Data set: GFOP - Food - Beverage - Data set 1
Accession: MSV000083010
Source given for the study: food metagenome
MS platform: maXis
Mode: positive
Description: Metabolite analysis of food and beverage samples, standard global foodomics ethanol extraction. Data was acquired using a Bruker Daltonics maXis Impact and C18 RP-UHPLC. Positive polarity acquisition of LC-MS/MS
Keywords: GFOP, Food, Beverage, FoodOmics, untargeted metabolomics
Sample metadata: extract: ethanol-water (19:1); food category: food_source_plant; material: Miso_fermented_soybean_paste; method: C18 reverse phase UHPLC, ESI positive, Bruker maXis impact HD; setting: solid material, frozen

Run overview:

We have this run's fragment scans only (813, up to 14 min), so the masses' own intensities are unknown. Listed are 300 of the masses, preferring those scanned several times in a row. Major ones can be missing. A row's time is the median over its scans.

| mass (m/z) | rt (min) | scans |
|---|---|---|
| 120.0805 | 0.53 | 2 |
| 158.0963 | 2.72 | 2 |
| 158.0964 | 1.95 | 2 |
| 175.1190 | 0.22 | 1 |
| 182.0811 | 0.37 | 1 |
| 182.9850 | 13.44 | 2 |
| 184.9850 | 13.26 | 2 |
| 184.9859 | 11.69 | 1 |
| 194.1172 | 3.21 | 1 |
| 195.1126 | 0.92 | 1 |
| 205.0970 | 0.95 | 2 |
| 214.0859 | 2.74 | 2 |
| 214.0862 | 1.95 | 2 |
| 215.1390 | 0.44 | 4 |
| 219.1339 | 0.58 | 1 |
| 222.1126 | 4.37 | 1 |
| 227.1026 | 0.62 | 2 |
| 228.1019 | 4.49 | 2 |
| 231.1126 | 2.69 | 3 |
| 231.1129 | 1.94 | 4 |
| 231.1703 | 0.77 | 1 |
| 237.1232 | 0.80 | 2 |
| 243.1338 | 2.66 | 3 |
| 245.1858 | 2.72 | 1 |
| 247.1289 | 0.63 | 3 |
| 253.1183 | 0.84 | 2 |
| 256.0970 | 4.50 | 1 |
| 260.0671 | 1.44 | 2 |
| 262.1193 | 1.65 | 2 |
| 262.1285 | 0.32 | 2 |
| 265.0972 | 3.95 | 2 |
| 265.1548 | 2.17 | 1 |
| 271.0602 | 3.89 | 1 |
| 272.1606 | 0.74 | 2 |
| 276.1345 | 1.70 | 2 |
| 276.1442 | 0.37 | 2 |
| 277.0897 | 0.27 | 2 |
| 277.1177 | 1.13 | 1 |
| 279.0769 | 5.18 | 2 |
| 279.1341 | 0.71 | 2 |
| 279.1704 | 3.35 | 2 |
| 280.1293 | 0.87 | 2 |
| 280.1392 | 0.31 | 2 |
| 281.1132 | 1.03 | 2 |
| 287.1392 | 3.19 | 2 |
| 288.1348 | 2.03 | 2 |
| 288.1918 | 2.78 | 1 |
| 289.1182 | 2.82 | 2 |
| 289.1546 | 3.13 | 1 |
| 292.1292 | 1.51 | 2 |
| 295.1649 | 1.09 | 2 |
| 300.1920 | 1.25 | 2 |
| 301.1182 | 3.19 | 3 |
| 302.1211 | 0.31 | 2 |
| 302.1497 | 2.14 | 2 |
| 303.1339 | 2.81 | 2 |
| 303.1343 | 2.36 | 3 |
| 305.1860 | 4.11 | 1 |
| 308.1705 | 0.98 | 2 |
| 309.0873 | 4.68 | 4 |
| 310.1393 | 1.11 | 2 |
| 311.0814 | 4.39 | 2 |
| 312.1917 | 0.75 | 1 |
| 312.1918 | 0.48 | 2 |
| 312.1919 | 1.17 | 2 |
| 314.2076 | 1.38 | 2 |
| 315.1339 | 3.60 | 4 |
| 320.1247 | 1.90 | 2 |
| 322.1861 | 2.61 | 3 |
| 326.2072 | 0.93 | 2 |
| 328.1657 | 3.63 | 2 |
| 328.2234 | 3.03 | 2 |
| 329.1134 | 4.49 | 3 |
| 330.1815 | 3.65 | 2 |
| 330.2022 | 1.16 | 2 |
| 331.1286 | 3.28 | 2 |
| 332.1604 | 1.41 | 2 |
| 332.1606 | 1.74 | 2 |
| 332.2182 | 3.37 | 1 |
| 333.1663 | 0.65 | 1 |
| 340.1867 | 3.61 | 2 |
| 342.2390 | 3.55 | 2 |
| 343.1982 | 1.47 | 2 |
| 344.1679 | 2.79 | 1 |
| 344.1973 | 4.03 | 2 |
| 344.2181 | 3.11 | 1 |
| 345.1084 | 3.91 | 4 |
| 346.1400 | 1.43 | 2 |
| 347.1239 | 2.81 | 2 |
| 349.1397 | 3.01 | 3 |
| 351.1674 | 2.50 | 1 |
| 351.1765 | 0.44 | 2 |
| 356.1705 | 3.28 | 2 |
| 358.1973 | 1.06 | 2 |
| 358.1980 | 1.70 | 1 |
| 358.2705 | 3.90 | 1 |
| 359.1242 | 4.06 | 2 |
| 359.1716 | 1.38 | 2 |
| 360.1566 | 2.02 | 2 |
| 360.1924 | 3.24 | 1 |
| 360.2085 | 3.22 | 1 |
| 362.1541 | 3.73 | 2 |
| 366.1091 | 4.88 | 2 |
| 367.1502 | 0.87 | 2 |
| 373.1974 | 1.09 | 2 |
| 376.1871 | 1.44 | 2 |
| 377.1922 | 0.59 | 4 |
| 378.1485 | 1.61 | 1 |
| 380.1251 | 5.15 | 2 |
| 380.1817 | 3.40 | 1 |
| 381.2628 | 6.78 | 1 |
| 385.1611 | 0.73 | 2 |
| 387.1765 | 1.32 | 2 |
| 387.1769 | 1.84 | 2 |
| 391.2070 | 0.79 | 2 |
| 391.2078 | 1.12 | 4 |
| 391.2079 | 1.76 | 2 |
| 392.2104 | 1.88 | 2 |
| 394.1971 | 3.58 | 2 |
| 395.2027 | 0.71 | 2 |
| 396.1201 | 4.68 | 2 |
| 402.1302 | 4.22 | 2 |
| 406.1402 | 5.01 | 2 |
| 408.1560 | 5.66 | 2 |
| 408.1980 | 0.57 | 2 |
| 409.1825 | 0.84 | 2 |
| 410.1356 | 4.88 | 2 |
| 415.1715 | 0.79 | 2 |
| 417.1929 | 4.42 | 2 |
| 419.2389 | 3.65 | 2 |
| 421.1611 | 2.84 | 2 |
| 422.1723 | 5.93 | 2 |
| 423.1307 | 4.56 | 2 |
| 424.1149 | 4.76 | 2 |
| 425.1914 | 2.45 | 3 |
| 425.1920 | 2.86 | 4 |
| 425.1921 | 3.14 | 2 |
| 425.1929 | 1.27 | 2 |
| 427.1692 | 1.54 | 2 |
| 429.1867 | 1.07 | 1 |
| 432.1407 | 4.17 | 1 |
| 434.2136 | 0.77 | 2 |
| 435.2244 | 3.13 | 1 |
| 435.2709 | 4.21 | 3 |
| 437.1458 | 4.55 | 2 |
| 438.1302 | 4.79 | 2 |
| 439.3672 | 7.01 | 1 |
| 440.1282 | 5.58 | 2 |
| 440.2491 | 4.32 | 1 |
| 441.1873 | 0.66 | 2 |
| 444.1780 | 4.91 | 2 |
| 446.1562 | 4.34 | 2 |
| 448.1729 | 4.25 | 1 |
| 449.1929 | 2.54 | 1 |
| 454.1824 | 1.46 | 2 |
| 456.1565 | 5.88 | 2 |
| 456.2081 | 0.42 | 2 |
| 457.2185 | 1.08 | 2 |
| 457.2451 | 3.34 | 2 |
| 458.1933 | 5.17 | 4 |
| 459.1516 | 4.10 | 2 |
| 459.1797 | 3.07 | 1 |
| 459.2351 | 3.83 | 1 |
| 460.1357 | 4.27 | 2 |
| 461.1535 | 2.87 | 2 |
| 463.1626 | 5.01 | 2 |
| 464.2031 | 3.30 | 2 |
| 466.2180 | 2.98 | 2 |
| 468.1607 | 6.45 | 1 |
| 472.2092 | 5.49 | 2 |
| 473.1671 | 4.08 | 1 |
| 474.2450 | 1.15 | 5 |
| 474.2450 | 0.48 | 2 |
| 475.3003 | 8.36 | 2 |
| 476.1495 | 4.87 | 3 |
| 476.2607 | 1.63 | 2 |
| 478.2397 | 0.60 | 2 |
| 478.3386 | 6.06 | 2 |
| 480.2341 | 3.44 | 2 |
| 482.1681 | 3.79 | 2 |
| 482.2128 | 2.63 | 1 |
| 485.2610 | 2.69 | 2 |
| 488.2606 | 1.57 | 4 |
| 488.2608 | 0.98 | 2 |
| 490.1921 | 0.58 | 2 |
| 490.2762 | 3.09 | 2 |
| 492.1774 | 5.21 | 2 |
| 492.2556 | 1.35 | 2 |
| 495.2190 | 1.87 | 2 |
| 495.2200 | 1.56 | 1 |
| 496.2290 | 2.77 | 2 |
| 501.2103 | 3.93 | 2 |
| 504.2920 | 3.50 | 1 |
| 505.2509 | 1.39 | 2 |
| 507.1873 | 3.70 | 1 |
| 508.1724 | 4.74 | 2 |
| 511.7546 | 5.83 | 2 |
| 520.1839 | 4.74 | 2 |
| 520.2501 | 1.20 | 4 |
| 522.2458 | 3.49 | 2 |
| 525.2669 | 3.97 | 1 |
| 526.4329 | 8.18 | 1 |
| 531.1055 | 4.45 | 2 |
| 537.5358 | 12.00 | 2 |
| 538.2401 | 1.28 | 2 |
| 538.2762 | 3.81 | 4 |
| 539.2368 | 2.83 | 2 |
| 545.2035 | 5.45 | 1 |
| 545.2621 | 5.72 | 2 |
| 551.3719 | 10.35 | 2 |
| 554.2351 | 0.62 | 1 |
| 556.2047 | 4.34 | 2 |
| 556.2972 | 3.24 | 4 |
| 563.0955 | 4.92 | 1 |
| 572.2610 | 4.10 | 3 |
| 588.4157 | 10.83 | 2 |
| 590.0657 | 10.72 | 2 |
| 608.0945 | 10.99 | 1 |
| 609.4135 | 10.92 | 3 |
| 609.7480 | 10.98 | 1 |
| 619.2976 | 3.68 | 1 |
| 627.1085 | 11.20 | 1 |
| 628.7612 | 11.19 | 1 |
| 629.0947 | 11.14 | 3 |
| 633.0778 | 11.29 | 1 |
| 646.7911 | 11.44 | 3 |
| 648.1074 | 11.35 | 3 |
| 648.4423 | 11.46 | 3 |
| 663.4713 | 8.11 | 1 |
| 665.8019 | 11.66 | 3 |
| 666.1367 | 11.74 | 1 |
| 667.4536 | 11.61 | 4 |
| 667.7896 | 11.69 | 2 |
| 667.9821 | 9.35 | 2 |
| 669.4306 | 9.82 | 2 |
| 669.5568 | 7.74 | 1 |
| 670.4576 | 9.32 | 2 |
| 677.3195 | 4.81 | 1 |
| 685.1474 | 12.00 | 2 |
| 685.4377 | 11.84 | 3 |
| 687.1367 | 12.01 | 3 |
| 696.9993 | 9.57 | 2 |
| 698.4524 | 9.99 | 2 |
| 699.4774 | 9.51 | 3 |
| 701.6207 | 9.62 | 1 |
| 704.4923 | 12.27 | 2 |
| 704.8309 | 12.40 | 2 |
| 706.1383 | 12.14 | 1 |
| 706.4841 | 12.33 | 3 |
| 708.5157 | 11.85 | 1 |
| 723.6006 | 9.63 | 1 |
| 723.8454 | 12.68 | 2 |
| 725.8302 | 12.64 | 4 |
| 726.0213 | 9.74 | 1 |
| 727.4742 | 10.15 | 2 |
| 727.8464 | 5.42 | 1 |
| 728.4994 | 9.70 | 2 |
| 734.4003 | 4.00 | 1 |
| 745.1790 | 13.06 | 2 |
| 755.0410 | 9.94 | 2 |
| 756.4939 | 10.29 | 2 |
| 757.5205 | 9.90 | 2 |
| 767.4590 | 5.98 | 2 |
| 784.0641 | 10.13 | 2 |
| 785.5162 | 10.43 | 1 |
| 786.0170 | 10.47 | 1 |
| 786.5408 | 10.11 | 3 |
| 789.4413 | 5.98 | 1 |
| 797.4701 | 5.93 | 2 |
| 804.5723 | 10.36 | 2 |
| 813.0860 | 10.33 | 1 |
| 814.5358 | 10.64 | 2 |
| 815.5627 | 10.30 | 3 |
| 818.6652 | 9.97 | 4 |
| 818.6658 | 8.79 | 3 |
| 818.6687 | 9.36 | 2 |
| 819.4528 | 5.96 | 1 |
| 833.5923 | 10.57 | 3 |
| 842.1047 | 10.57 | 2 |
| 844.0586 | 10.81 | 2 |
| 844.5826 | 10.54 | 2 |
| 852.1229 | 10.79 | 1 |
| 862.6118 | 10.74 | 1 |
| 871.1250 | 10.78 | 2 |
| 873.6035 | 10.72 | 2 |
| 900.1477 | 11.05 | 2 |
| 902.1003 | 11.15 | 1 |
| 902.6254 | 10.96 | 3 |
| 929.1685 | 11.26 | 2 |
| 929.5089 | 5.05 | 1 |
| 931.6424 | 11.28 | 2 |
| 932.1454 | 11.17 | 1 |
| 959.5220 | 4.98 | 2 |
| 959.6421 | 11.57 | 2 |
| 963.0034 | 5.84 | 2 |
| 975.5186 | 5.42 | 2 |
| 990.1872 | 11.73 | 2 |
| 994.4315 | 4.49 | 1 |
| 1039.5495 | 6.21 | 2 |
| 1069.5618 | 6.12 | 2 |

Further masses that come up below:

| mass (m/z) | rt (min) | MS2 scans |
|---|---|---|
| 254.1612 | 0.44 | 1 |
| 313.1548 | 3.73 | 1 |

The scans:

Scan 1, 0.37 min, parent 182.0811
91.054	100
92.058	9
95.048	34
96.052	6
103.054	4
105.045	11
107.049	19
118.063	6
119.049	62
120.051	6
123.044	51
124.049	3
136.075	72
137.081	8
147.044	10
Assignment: Putatively Tyrosine (C9H11NO3, [M+H]+): c1(O)ccc(CC(N)C(=O)O)cc1

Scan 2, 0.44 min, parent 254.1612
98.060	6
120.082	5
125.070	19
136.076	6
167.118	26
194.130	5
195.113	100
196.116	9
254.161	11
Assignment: Tentatively Verpacamide A, NC(N)=NCCCC1NC(=O)C2CCCN2C1=O or a related isomer (C11H19N5O2, [M+H]+). Confidence 0.68.

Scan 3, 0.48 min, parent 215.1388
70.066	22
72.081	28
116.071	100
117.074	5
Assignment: Marker ions: 72.081 valine immonium, 70.066 pyrrolinium (proline/pyrrolidine immonium). C10H18N2O3, seen as [M+H]+. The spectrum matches Valylproline, CC(C)C(N)C(=O)N1CCCC1C(=O)O (MSI level 2).

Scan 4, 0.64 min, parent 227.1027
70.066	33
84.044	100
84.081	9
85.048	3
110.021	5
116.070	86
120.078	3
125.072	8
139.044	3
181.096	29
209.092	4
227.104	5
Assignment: C10H14N2O4, seen as [M+H]+. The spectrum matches PyroGlu-Pro, O=C1CCC(C(=O)N2CCCC2C(=O)O)N1 (MSI level 2).

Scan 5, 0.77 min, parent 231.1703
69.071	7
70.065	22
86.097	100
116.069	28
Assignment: Tentatively H-Ile-Val-OH, CCC(C)C(N)C(=O)NC(C(=O)O)C(C)C or a related isomer (C11H22N2O3, [M+H]+). Confidence 0.59.
Ranked candidates for C11H22N2O3 [M+H]+:
- H-Ile-Val-OH, CCC(C)C(N)C(=O)NC(C(=O)O)C(C)C, p=11%
- Leucylvaline, CC(C)CC(N)C(=O)NC(C(=O)O)C(C)C, p=9%
- other, p=80%

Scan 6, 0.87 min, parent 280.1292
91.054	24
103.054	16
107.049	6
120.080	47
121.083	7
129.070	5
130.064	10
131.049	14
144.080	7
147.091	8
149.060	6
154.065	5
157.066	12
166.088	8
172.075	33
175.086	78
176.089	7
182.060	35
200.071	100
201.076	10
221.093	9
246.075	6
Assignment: [M+H]+ of C13H17N3O4. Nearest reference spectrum asparaginyl-phenylalanine, c1cccc(CC(NC(=O)C(N)CC(N)=O)C(=O)O)c1; the fit is partial, so an isomer is as likely.

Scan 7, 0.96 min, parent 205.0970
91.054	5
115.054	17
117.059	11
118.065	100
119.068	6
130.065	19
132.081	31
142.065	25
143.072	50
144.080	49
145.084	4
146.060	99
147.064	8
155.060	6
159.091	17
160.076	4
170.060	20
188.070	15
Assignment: Fragment formulas: 146.060 C9H8NO+, 144.080 C10H10N+, 132.081 C9H10N+, 118.065 C8H8N+. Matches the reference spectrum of Tryptophan. Formula C11H12N2O2, ion [M+H]+, structure NC(Cc1c[nH]c2ccccc12)C(=O)O.

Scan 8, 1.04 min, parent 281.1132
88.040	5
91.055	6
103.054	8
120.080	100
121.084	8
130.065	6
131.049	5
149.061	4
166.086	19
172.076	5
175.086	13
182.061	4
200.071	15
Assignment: Asp-Phe, C13H16N2O5, [M+H]+, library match (level 2). SMILES c1ccccc1CC(N=C(O)C(N)CC(=O)O)C(=O)O Stereochemistry is not determined.

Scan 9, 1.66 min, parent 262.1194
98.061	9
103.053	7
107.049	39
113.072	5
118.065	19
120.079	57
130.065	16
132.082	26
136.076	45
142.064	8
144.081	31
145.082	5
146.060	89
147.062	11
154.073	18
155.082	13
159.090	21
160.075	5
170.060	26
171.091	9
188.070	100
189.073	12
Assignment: Likely Glycyl-tryptophan, NCC(=O)NC(Cc1c[nH]c2ccccc12)C(=O)O or a close isomer (C13H15N3O3, [M+H]+). Confidence 0.72.

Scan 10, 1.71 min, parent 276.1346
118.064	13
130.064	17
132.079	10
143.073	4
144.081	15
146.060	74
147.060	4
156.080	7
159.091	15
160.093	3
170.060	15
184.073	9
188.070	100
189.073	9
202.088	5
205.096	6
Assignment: Likely Alanyl-tryptophan, CC(N)C(=O)NC(Cc1c[nH]c2ccccc12)C(=O)O or a close isomer (C14H17N3O3, [M+H]+). Confidence 0.71.

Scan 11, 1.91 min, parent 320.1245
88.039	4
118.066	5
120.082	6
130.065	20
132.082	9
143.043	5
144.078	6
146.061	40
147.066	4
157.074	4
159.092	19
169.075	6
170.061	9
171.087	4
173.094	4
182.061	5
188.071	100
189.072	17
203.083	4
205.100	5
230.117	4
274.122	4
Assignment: Tentatively aspartyltryptophan, NC(CC(=O)O)C(=O)NC(Cc1c[nH]c2ccccc12)C(=O)O or a related isomer (C15H17N3O5, [M+H]+). Confidence 0.62.

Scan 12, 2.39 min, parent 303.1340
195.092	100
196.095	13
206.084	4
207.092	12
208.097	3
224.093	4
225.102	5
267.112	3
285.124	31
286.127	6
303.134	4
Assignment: [M+H]+ of C16H18N2O4; best candidate, uncertain: Aspergillspin B, OCC(O)C(O)CC(O)c1nccc2c1[nH]c1ccccc12. Confidence 0.63.
Ranked candidates for C16H18N2O4 [M+H]+:
- Aspergillspin B, OCC(O)C(O)CC(O)c1nccc2c1[nH]c1ccccc12, p=63%
- other, p=37%

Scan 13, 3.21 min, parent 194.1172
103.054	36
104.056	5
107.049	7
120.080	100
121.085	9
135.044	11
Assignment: Peaks explained: 135.044 C8H7O2+, 120.080 C8H10N+, 103.054 C8H7+. [M+H]+ of C11H15NO2; best candidate, uncertain: Ethyl L-phenylalanate, CCOC(=O)C(N)Cc1ccccc1. Confidence 0.63.
Ranked candidates for C11H15NO2 [M+H]+:
- Ethyl L-phenylalanate, CCOC(=O)C(N)Cc1ccccc1, p=63%
- other, p=37%

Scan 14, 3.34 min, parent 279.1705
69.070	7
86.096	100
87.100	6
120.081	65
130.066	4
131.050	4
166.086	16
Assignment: Fragment formulas: 166.086 C9H12NO2+, 120.081 C8H10N+, 86.096 C5H12N+, 69.070 C5H9+. Neutral formula C15H22N2O3 ([M+H]+); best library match H-Leu-Phe-OH, SMILES CC(C)CC(N)C(=O)NC(Cc1ccccc1)C(=O)O. No standard was run, so an isomer is possible.

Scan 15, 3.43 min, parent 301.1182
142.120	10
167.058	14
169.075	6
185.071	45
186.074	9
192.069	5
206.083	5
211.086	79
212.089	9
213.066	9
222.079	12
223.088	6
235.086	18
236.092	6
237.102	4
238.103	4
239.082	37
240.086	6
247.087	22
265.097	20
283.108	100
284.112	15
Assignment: Fragment formulas: 283.108 C16H15N2O3+, 265.097 C16H13N2O2+, 247.087 C16H11N2O+, 239.082 C14H11N2O2+, 211.086 C13H11N2O+, 185.071 C11H9N2O+. [M+H]+ of C16H16N2O4; best candidate, uncertain: 3,4,5-trihydroxy-1-(9H-pyrido[3,4-b]indol-1-yl)pentan-1-one, O=C(CC(O)C(O)CO)c1nccc2c1[nH]c1ccccc12. Confidence 0.62. Likely class: Harmala alkaloids.
Ranked candidates for C16H16N2O4 [M+H]+:
- 3,4,5-trihydroxy-1-(9H-pyrido[3,4-b]indol-1-yl)pentan-1-one, O=C(CC(O)C(O)CO)c1nccc2c1[nH]c1ccccc12, p=62%
- 3,4,5-trihydroxy-2-(9H-pyrido[3,4-b]indol-1-yl)pentanal, O=CC(c1nccc2c1[nH]c1ccccc12)C(O)C(O)CO, p=3%
- other, p=35%

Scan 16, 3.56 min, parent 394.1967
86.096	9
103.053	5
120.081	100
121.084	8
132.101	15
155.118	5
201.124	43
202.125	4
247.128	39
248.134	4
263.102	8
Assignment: Tentatively Phe-Leu-Asp, CC(C)CC(NC(=O)C(N)Cc1ccccc1)C(=O)NC(CC(=O)O)C(=O)O or a related isomer (C19H27N3O6, [M+H]+). Confidence 0.52.

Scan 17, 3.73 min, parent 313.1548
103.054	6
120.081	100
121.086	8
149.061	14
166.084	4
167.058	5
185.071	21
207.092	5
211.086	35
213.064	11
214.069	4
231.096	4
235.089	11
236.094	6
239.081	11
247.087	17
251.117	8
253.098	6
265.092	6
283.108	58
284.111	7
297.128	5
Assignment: Tentatively Phe-Phe, NC(Cc1ccccc1)C(=O)NC(Cc1ccccc1)C(=O)O or a related isomer (C18H20N2O3, [M+H]+). Confidence 0.63.

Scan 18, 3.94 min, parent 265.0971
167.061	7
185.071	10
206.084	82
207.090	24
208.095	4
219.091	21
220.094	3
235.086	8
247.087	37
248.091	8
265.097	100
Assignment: Likely Perlolyrine, OCc1ccc(-c2nccc3c2[nH]c2ccccc23)o1 (C16H12N2O2, [M+H]+). Confidence 0.74.
Ranked candidates for C16H12N2O2 [M+H]+:
- Perlolyrine, OCc1ccc(-c2nccc3c2[nH]c2ccccc23)o1, p=74%
- other, p=26%

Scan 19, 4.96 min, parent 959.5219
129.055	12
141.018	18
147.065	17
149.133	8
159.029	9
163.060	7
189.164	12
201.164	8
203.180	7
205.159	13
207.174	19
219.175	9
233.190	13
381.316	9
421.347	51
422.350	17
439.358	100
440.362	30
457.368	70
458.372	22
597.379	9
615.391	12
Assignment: Assigned ions: 457.368 C30H49O3+, 439.358 C30H47O2+, 421.347 C30H45O+. Tentatively CC1OC(OC2C(OC3C(OC4CCC5(C)C(CCC6(C)C5CC=C5C7CC(C)(CO)CC(O)C7(C)CCC56C)C4(C)CO)OC(C(=O)O)C(O)C3O)OC(CO)C(O)C2O)C(O)C(O)C1O or a related isomer (C48H78O19, [M+H]+). Confidence 0.53.
Ranked candidates for C48H78O19 [M+H]+:
- CC1OC(OC2C(OC3C(OC4CCC5(C)C(CCC6(C)C5CC=C5C7CC(C)(CO)CC(O)C7(C)CCC56C)C4(C)CO)OC(C(=O)O)C(O)C3O)OC(CO)C(O)C2O)C(O)C(O)C1O, p=26%
- soyasaponin A3, CC1OC(OC2C(OC3C(OC4CCC5(C)C(CCC6(C)C5CC=C5C7CC(C)(C)C(O)C(O)C7(C)CCC56C)C4(C)CO)OC(C(=O)O)C(O)C3O)OC(CO)C(O)C2O)C(O)C(O)C1O, p=11%
- CC1OC(OC2C(OC3C(OC4CCC5(C)C(CCC6(C)C5CC=C5C7CC(C)(CO)C(C)C(O)C7(C)CCC56C)C4CO)OC(C(=O)O)C(O)C3O)OC(CO)C(O)C2O)C(O)C(O)C1O, p=5%
- other, p=58%

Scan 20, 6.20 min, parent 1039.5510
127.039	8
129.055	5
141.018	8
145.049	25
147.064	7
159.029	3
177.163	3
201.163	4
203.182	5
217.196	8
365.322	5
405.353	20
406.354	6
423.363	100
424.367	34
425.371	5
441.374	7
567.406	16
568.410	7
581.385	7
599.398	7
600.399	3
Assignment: Likely 3-Rha(1-2)Ara(1-2)GluA-22-DDMP Soyasaponenol B (NMR), CC1=C(O)C(=O)CC(OC2CC(C)(C)CC3C4=CCC5C6(C)CCC(OC7OC(C(=O)O)C(O)C(O)C7OC7OCC(O)C(O)C7OC7OC(C)C(O)C(O)C7O)C(C)(CO)C6CCC5(C)C4(C)CCC23C)O1 or a close isomer (C53H82O20, [M+H]+). Confidence 0.80.

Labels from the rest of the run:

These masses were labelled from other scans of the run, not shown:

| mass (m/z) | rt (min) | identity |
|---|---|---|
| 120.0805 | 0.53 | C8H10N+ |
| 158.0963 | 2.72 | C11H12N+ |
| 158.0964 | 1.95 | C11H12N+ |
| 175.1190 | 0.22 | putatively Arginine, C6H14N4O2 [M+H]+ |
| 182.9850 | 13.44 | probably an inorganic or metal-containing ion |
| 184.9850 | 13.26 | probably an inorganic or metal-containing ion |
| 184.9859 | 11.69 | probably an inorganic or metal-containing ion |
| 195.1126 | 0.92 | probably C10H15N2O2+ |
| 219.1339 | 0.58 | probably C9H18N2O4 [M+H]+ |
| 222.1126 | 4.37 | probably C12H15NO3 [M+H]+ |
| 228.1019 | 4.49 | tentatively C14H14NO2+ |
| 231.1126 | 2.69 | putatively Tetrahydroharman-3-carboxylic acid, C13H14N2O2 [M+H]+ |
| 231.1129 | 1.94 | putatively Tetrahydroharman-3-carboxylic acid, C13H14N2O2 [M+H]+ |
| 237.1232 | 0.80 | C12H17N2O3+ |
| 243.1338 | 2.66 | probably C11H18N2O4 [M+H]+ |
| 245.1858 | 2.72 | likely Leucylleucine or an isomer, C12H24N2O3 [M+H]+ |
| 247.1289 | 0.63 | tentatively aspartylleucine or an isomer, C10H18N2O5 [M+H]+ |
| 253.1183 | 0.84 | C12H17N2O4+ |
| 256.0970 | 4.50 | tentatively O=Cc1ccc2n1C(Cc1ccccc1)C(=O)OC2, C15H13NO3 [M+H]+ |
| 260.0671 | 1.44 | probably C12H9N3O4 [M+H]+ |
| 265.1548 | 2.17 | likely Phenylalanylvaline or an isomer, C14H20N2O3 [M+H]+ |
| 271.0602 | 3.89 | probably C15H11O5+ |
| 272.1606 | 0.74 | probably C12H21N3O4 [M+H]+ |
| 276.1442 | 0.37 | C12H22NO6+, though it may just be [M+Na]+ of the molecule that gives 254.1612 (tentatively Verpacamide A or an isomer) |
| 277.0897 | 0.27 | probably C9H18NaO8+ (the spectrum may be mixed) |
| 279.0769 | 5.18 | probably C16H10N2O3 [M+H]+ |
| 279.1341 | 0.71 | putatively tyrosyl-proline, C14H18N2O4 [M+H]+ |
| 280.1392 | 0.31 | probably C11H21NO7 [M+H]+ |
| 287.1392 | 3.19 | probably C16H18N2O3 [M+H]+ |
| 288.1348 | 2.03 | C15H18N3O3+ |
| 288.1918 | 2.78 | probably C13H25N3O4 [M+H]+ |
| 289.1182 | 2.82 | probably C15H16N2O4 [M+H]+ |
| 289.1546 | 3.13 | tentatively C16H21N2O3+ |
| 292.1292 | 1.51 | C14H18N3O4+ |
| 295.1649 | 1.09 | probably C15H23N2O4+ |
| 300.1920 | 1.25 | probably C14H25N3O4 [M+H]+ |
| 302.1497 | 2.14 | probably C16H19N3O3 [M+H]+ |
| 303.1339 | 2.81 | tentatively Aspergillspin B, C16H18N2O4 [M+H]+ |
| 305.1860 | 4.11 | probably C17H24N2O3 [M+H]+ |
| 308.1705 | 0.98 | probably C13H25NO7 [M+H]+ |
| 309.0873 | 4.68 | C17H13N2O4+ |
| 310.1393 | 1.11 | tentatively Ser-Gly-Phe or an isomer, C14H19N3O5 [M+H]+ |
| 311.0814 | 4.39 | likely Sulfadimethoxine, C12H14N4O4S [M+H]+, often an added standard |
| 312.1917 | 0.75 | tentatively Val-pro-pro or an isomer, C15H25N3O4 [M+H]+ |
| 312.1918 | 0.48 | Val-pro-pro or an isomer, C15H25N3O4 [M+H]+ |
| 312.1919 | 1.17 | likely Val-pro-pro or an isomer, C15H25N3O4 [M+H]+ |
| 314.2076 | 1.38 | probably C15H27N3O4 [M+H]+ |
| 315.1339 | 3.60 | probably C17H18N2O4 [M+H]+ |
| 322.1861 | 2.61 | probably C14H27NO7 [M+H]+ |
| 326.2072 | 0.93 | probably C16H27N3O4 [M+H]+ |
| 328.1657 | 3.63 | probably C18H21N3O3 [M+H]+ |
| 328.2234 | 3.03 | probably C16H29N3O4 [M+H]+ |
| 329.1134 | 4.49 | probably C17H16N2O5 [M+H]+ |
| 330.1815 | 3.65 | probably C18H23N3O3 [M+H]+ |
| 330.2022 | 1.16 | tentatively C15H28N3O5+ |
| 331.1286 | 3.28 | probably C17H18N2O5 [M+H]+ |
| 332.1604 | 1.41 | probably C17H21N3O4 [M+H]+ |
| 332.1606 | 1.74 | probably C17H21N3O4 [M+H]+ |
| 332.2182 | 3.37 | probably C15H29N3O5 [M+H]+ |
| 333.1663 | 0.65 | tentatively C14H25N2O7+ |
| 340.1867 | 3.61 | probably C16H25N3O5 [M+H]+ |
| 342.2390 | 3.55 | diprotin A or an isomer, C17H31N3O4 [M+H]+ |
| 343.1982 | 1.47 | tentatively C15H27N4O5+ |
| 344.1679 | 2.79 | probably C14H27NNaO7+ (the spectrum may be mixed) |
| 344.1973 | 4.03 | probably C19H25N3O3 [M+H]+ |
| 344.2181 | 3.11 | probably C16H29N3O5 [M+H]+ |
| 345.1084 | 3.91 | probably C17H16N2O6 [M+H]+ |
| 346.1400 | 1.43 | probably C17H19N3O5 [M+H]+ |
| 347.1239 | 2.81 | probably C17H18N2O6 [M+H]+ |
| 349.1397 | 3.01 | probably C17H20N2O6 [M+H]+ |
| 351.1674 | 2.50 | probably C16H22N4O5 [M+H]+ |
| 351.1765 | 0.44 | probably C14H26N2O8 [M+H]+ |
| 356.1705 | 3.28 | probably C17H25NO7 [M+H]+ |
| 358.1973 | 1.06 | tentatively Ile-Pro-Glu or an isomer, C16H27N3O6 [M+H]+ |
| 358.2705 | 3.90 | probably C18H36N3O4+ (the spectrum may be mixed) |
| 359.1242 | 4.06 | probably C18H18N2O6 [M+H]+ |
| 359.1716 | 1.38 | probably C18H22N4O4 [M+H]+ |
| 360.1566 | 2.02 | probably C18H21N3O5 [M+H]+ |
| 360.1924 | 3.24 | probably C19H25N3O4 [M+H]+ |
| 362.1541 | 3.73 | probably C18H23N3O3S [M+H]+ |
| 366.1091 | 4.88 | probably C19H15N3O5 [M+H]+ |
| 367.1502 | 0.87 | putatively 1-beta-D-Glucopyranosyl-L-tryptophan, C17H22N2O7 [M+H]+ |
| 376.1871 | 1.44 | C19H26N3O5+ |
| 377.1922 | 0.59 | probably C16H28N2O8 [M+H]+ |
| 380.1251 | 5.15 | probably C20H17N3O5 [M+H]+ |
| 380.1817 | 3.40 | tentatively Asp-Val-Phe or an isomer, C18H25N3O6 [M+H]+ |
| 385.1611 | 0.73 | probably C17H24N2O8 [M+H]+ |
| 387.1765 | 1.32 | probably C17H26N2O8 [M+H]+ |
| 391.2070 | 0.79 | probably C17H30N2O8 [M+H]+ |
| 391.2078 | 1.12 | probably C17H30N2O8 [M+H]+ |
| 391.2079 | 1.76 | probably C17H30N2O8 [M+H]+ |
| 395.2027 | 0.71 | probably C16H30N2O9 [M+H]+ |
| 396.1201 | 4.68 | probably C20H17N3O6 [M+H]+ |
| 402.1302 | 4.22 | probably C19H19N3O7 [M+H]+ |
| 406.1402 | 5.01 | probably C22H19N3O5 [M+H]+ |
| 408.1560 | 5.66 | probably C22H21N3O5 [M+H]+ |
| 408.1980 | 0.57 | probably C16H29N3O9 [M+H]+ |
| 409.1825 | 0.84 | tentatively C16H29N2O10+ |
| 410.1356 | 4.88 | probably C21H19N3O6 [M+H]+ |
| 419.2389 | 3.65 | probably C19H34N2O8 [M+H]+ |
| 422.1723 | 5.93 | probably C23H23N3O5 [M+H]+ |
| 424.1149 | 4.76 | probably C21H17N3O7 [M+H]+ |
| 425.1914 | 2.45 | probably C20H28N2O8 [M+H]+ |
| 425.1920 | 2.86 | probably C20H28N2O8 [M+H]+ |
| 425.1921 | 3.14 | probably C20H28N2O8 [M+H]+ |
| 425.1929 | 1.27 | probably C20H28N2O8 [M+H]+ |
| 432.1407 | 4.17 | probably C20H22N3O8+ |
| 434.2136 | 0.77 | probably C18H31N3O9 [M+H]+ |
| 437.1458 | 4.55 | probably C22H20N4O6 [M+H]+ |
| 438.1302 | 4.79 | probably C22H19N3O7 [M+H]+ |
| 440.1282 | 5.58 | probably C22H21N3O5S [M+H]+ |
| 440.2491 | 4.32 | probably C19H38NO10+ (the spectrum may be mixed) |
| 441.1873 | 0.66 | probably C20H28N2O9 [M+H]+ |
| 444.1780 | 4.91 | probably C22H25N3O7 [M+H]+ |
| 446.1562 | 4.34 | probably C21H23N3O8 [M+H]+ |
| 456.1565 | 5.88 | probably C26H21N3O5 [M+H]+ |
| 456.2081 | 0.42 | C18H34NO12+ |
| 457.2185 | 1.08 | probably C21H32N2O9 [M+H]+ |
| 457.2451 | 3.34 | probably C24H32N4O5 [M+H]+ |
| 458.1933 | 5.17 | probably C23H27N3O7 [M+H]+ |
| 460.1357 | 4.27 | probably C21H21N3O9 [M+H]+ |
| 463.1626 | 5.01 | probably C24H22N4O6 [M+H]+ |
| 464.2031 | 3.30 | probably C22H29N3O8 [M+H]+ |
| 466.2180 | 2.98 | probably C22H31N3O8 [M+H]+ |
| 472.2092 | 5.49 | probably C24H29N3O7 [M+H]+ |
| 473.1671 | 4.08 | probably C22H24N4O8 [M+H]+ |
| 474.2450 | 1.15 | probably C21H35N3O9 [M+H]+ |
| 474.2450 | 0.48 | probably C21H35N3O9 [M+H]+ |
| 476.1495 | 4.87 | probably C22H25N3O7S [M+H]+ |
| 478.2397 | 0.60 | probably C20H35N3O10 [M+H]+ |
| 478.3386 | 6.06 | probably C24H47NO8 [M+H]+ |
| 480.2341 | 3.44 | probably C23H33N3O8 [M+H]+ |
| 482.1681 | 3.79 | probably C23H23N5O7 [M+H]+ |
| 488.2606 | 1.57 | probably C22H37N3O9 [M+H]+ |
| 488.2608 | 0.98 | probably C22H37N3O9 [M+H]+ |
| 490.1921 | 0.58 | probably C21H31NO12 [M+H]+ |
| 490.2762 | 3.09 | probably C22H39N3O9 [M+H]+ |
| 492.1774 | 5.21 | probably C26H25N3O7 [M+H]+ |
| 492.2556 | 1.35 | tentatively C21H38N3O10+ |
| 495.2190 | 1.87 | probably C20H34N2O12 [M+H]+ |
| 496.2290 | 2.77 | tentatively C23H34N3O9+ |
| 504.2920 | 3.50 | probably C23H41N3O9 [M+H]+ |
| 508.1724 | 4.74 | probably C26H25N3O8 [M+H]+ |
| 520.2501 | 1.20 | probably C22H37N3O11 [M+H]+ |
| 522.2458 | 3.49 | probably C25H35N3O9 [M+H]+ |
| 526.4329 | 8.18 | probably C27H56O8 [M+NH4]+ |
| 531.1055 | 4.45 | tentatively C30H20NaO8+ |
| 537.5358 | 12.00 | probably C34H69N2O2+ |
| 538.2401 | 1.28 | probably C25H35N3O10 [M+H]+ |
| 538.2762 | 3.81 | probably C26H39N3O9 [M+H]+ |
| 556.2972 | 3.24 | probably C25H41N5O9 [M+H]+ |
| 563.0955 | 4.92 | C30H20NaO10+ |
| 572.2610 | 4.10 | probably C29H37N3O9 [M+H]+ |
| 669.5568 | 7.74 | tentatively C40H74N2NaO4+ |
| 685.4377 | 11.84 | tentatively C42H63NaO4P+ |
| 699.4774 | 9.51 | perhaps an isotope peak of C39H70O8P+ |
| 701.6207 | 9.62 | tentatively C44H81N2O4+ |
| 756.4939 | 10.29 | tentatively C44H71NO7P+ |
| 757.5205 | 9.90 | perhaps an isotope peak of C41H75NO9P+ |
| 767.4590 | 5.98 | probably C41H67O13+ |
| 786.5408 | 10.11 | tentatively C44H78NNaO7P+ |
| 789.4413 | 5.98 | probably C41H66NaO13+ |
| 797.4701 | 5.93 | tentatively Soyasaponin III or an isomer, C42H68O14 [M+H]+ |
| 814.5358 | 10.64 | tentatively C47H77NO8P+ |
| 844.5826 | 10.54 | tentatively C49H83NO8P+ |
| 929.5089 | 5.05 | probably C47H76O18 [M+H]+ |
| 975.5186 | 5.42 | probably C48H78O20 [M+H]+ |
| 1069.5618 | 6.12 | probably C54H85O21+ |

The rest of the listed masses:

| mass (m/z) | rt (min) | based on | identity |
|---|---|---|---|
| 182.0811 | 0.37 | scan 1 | putatively Tyrosine, C9H11NO3 [M+H]+ |
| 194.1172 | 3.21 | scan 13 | tentatively Ethyl L-phenylalanate, C11H15NO2 [M+H]+ |
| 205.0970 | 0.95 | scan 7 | putatively Tryptophan, C11H12N2O2 [M+H]+ |
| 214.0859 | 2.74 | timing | probably [M+H-NH3]+ of the molecule that gives 231.1126 (putatively Tetrahydroharman-3-carboxylic acid) |
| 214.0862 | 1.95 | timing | probably [M+H-NH3]+ of the molecule that gives 231.1129 (putatively Tetrahydroharman-3-carboxylic acid) |
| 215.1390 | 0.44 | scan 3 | putatively Valylproline, C10H18N2O3 [M+H]+ |
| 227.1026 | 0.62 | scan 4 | putatively PyroGlu-Pro, C10H14N2O4 [M+H]+ |
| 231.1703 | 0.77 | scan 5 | tentatively H-Ile-Val-OH or an isomer, C11H22N2O3 [M+H]+ |
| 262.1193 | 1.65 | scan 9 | likely Glycyl-tryptophan or an isomer, C13H15N3O3 [M+H]+ |
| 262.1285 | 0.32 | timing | probably [M+H-H2O]+ of the molecule that gives 280.1392 (C11H21NO7) |
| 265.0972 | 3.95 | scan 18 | likely Perlolyrine, C16H12N2O2 [M+H]+ |
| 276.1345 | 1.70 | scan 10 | likely Alanyl-tryptophan or an isomer, C14H17N3O3 [M+H]+ |
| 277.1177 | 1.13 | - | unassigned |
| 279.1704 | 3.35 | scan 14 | putatively H-Leu-Phe-OH or an isomer, C15H22N2O3 [M+H]+ |
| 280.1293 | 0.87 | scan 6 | tentatively asparaginyl-phenylalanine or an isomer, C13H17N3O4 [M+H]+ |
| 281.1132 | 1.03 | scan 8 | putatively Asp-Phe, C13H16N2O5 [M+H]+ |
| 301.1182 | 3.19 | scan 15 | tentatively 3,4,5-trihydroxy-1-(9H-pyrido[3,4-b]indol-1-yl)pentan-1-one, C16H16N2O4 [M+H]+ |
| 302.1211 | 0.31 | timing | probably [M+Na]+ of the molecule that gives 280.1392 (C11H21NO7) |
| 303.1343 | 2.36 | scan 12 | tentatively Aspergillspin B, C16H18N2O4 [M+H]+ |
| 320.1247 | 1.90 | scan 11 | tentatively aspartyltryptophan or an isomer, C15H17N3O5 [M+H]+ |
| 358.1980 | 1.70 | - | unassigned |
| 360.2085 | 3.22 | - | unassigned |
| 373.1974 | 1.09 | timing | probably [M+H-H2O]+ of the molecule that gives 391.2078 (C17H30N2O8) |
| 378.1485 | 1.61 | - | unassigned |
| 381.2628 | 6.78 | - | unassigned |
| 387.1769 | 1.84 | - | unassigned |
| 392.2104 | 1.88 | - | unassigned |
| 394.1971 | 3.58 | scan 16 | tentatively Phe-Leu-Asp or an isomer, C19H27N3O6 [M+H]+ |
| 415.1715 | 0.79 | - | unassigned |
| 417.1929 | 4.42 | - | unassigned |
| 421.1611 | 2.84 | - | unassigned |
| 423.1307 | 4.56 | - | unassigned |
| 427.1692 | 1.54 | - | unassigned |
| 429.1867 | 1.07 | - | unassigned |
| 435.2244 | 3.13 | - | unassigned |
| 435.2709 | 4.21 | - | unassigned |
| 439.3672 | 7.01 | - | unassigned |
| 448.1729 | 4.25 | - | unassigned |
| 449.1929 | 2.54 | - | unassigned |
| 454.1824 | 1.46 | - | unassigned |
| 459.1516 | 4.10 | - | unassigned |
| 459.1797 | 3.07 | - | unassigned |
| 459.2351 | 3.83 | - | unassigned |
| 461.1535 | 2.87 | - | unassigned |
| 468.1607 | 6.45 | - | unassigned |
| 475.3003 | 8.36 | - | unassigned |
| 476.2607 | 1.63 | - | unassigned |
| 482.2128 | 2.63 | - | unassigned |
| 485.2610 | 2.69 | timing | probably [2M+H]+ of the molecule that gives 243.1338 (C11H18N2O4) |
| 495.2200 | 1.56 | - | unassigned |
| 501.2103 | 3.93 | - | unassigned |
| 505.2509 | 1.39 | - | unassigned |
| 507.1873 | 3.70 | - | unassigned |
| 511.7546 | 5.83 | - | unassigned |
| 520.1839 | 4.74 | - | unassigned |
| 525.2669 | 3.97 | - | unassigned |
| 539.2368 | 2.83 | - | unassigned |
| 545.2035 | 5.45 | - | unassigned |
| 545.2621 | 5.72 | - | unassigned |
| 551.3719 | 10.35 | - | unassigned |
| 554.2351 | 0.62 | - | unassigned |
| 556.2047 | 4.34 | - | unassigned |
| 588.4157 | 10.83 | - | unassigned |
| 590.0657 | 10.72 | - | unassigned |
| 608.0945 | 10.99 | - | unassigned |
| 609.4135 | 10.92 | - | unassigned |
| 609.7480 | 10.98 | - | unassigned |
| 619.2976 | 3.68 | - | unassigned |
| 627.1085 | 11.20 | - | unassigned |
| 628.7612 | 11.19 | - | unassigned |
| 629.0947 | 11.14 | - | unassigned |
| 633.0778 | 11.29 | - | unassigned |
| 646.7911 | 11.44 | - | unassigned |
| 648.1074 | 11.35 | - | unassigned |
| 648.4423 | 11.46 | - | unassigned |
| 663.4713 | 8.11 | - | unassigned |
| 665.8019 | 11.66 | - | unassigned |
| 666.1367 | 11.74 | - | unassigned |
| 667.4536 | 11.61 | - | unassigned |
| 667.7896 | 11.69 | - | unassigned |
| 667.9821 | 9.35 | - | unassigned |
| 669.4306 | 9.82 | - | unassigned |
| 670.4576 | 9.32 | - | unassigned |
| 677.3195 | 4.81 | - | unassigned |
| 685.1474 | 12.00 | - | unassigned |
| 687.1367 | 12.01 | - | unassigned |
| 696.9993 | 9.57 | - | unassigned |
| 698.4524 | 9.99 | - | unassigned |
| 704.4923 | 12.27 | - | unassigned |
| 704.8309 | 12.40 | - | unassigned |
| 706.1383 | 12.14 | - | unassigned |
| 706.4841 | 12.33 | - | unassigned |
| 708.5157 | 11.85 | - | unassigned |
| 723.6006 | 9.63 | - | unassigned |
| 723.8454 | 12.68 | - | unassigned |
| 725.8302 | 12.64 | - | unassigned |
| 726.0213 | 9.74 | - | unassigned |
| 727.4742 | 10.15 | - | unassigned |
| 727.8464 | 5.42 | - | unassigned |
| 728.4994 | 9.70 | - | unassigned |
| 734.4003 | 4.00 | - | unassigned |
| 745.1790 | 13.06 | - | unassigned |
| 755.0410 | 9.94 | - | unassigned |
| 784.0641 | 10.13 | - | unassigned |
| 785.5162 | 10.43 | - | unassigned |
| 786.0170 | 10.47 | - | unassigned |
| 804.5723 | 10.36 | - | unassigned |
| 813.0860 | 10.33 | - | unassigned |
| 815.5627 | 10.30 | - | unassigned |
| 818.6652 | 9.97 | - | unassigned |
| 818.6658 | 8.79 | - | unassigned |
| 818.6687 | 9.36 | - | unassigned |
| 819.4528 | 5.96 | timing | probably [M+Na]+ of the molecule that gives 797.4701 (tentatively Soyasaponin III or an isomer) |
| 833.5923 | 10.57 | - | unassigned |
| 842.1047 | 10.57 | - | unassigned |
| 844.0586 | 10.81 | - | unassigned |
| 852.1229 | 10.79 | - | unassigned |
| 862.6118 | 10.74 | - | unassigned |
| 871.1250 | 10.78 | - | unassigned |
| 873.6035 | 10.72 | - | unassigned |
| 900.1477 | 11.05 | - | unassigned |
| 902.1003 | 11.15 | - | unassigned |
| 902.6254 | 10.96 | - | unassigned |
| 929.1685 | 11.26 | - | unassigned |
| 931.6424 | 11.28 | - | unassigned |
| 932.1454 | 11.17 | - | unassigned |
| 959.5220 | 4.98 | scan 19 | tentatively CC1OC(OC2C(OC3C(OC4CCC5(C)C(CCC6(C)C5CC=C5C7CC(C)(CO)CC(O)C7(C)CCC56C)C4(C)CO)OC(C(=O)O)C(O)C3O)OC(CO)C(O)C2O)C(O)C(O)C1O or an isomer, C48H78O19 [M+H]+ |
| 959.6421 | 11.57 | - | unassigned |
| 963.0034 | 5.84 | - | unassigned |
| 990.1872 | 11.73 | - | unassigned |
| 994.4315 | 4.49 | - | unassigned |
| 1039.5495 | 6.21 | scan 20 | likely 3-Rha(1-2)Ara(1-2)GluA-22-DDMP Soyasaponenol B (NMR) or an isomer, C53H82O20 [M+H]+ |
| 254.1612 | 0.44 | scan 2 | tentatively Verpacamide A or an isomer, C11H19N5O2 [M+H]+ |
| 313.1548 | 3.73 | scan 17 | tentatively Phe-Phe or an isomer, C18H20N2O3 [M+H]+ |

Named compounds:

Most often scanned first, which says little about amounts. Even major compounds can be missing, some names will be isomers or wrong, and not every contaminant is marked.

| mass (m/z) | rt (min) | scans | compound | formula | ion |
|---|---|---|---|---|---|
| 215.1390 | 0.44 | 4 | putatively Valylproline | C10H18N2O3 | [M+H]+ |
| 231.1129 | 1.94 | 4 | putatively Tetrahydroharman-3-carboxylic acid | C13H14N2O2 | [M+H]+ |
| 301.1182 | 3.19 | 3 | tentatively 3,4,5-trihydroxy-1-(9H-pyrido[3,4-b]indol-1-yl)pentan-1-one | C16H16N2O4 | [M+H]+ |
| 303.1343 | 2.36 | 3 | tentatively Aspergillspin B | C16H18N2O4 | [M+H]+ |
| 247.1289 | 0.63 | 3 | tentatively aspartylleucine or an isomer | C10H18N2O5 | [M+H]+ |
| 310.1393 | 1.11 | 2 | tentatively Ser-Gly-Phe or an isomer | C14H19N3O5 | [M+H]+ |
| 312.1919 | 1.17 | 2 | likely Val-pro-pro or an isomer | C15H25N3O4 | [M+H]+ |
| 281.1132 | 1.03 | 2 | putatively Asp-Phe | C13H16N2O5 | [M+H]+ |
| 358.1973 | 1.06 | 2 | tentatively Ile-Pro-Glu or an isomer | C16H27N3O6 | [M+H]+ |
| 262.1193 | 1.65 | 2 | likely Glycyl-tryptophan or an isomer | C13H15N3O3 | [M+H]+ |
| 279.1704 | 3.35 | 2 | putatively H-Leu-Phe-OH or an isomer | C15H22N2O3 | [M+H]+ |
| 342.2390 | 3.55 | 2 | diprotin A or an isomer | C17H31N3O4 | [M+H]+ |
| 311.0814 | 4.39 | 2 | likely Sulfadimethoxine, often an added standard | C12H14N4O4S | [M+H]+ |
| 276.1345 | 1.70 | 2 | likely Alanyl-tryptophan or an isomer | C14H17N3O3 | [M+H]+ |
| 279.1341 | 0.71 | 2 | putatively tyrosyl-proline | C14H18N2O4 | [M+H]+ |
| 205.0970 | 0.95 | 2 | putatively Tryptophan | C11H12N2O2 | [M+H]+ |
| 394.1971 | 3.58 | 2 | tentatively Phe-Leu-Asp or an isomer | C19H27N3O6 | [M+H]+ |
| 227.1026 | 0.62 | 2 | putatively PyroGlu-Pro | C10H14N2O4 | [M+H]+ |
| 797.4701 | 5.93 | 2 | tentatively Soyasaponin III or an isomer | C42H68O14 | [M+H]+ |
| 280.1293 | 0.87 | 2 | tentatively asparaginyl-phenylalanine or an isomer | C13H17N3O4 | [M+H]+ |
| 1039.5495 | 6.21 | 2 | likely 3-Rha(1-2)Ara(1-2)GluA-22-DDMP Soyasaponenol B (NMR) or an isomer | C53H82O20 | [M+H]+ |
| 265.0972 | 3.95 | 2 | likely Perlolyrine | C16H12N2O2 | [M+H]+ |
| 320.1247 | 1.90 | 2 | tentatively aspartyltryptophan or an isomer | C15H17N3O5 | [M+H]+ |
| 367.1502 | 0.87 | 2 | putatively 1-beta-D-Glucopyranosyl-L-tryptophan | C17H22N2O7 | [M+H]+ |
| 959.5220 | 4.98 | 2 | tentatively CC1OC(OC2C(OC3C(OC4CCC5(C)C(CCC6(C)C5CC=C5C7CC(C)(CO)CC(O)C7(C)CCC56C)C4(C)CO)OC(C(=O)O)C(O)C3O)OC(CO)C(O)C2O)C(O)C(O)C1O or an isomer | C48H78O19 | [M+H]+ |
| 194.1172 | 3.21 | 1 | tentatively Ethyl L-phenylalanate | C11H15NO2 | [M+H]+ |
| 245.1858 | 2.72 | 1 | likely Leucylleucine or an isomer | C12H24N2O3 | [M+H]+ |
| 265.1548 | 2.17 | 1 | likely Phenylalanylvaline or an isomer | C14H20N2O3 | [M+H]+ |
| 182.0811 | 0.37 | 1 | putatively Tyrosine | C9H11NO3 | [M+H]+ |
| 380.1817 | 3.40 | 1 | tentatively Asp-Val-Phe or an isomer | C18H25N3O6 | [M+H]+ |
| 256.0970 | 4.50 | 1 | tentatively O=Cc1ccc2n1C(Cc1ccccc1)C(=O)OC2 | C15H13NO3 | [M+H]+ |
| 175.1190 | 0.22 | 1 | putatively Arginine | C6H14N4O2 | [M+H]+ |
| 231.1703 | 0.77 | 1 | tentatively H-Ile-Val-OH or an isomer | C11H22N2O3 | [M+H]+ |
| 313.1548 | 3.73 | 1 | tentatively Phe-Phe or an isomer | C18H20N2O3 | [M+H]+ |
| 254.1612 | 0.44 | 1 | tentatively Verpacamide A or an isomer | C11H19N5O2 | [M+H]+ |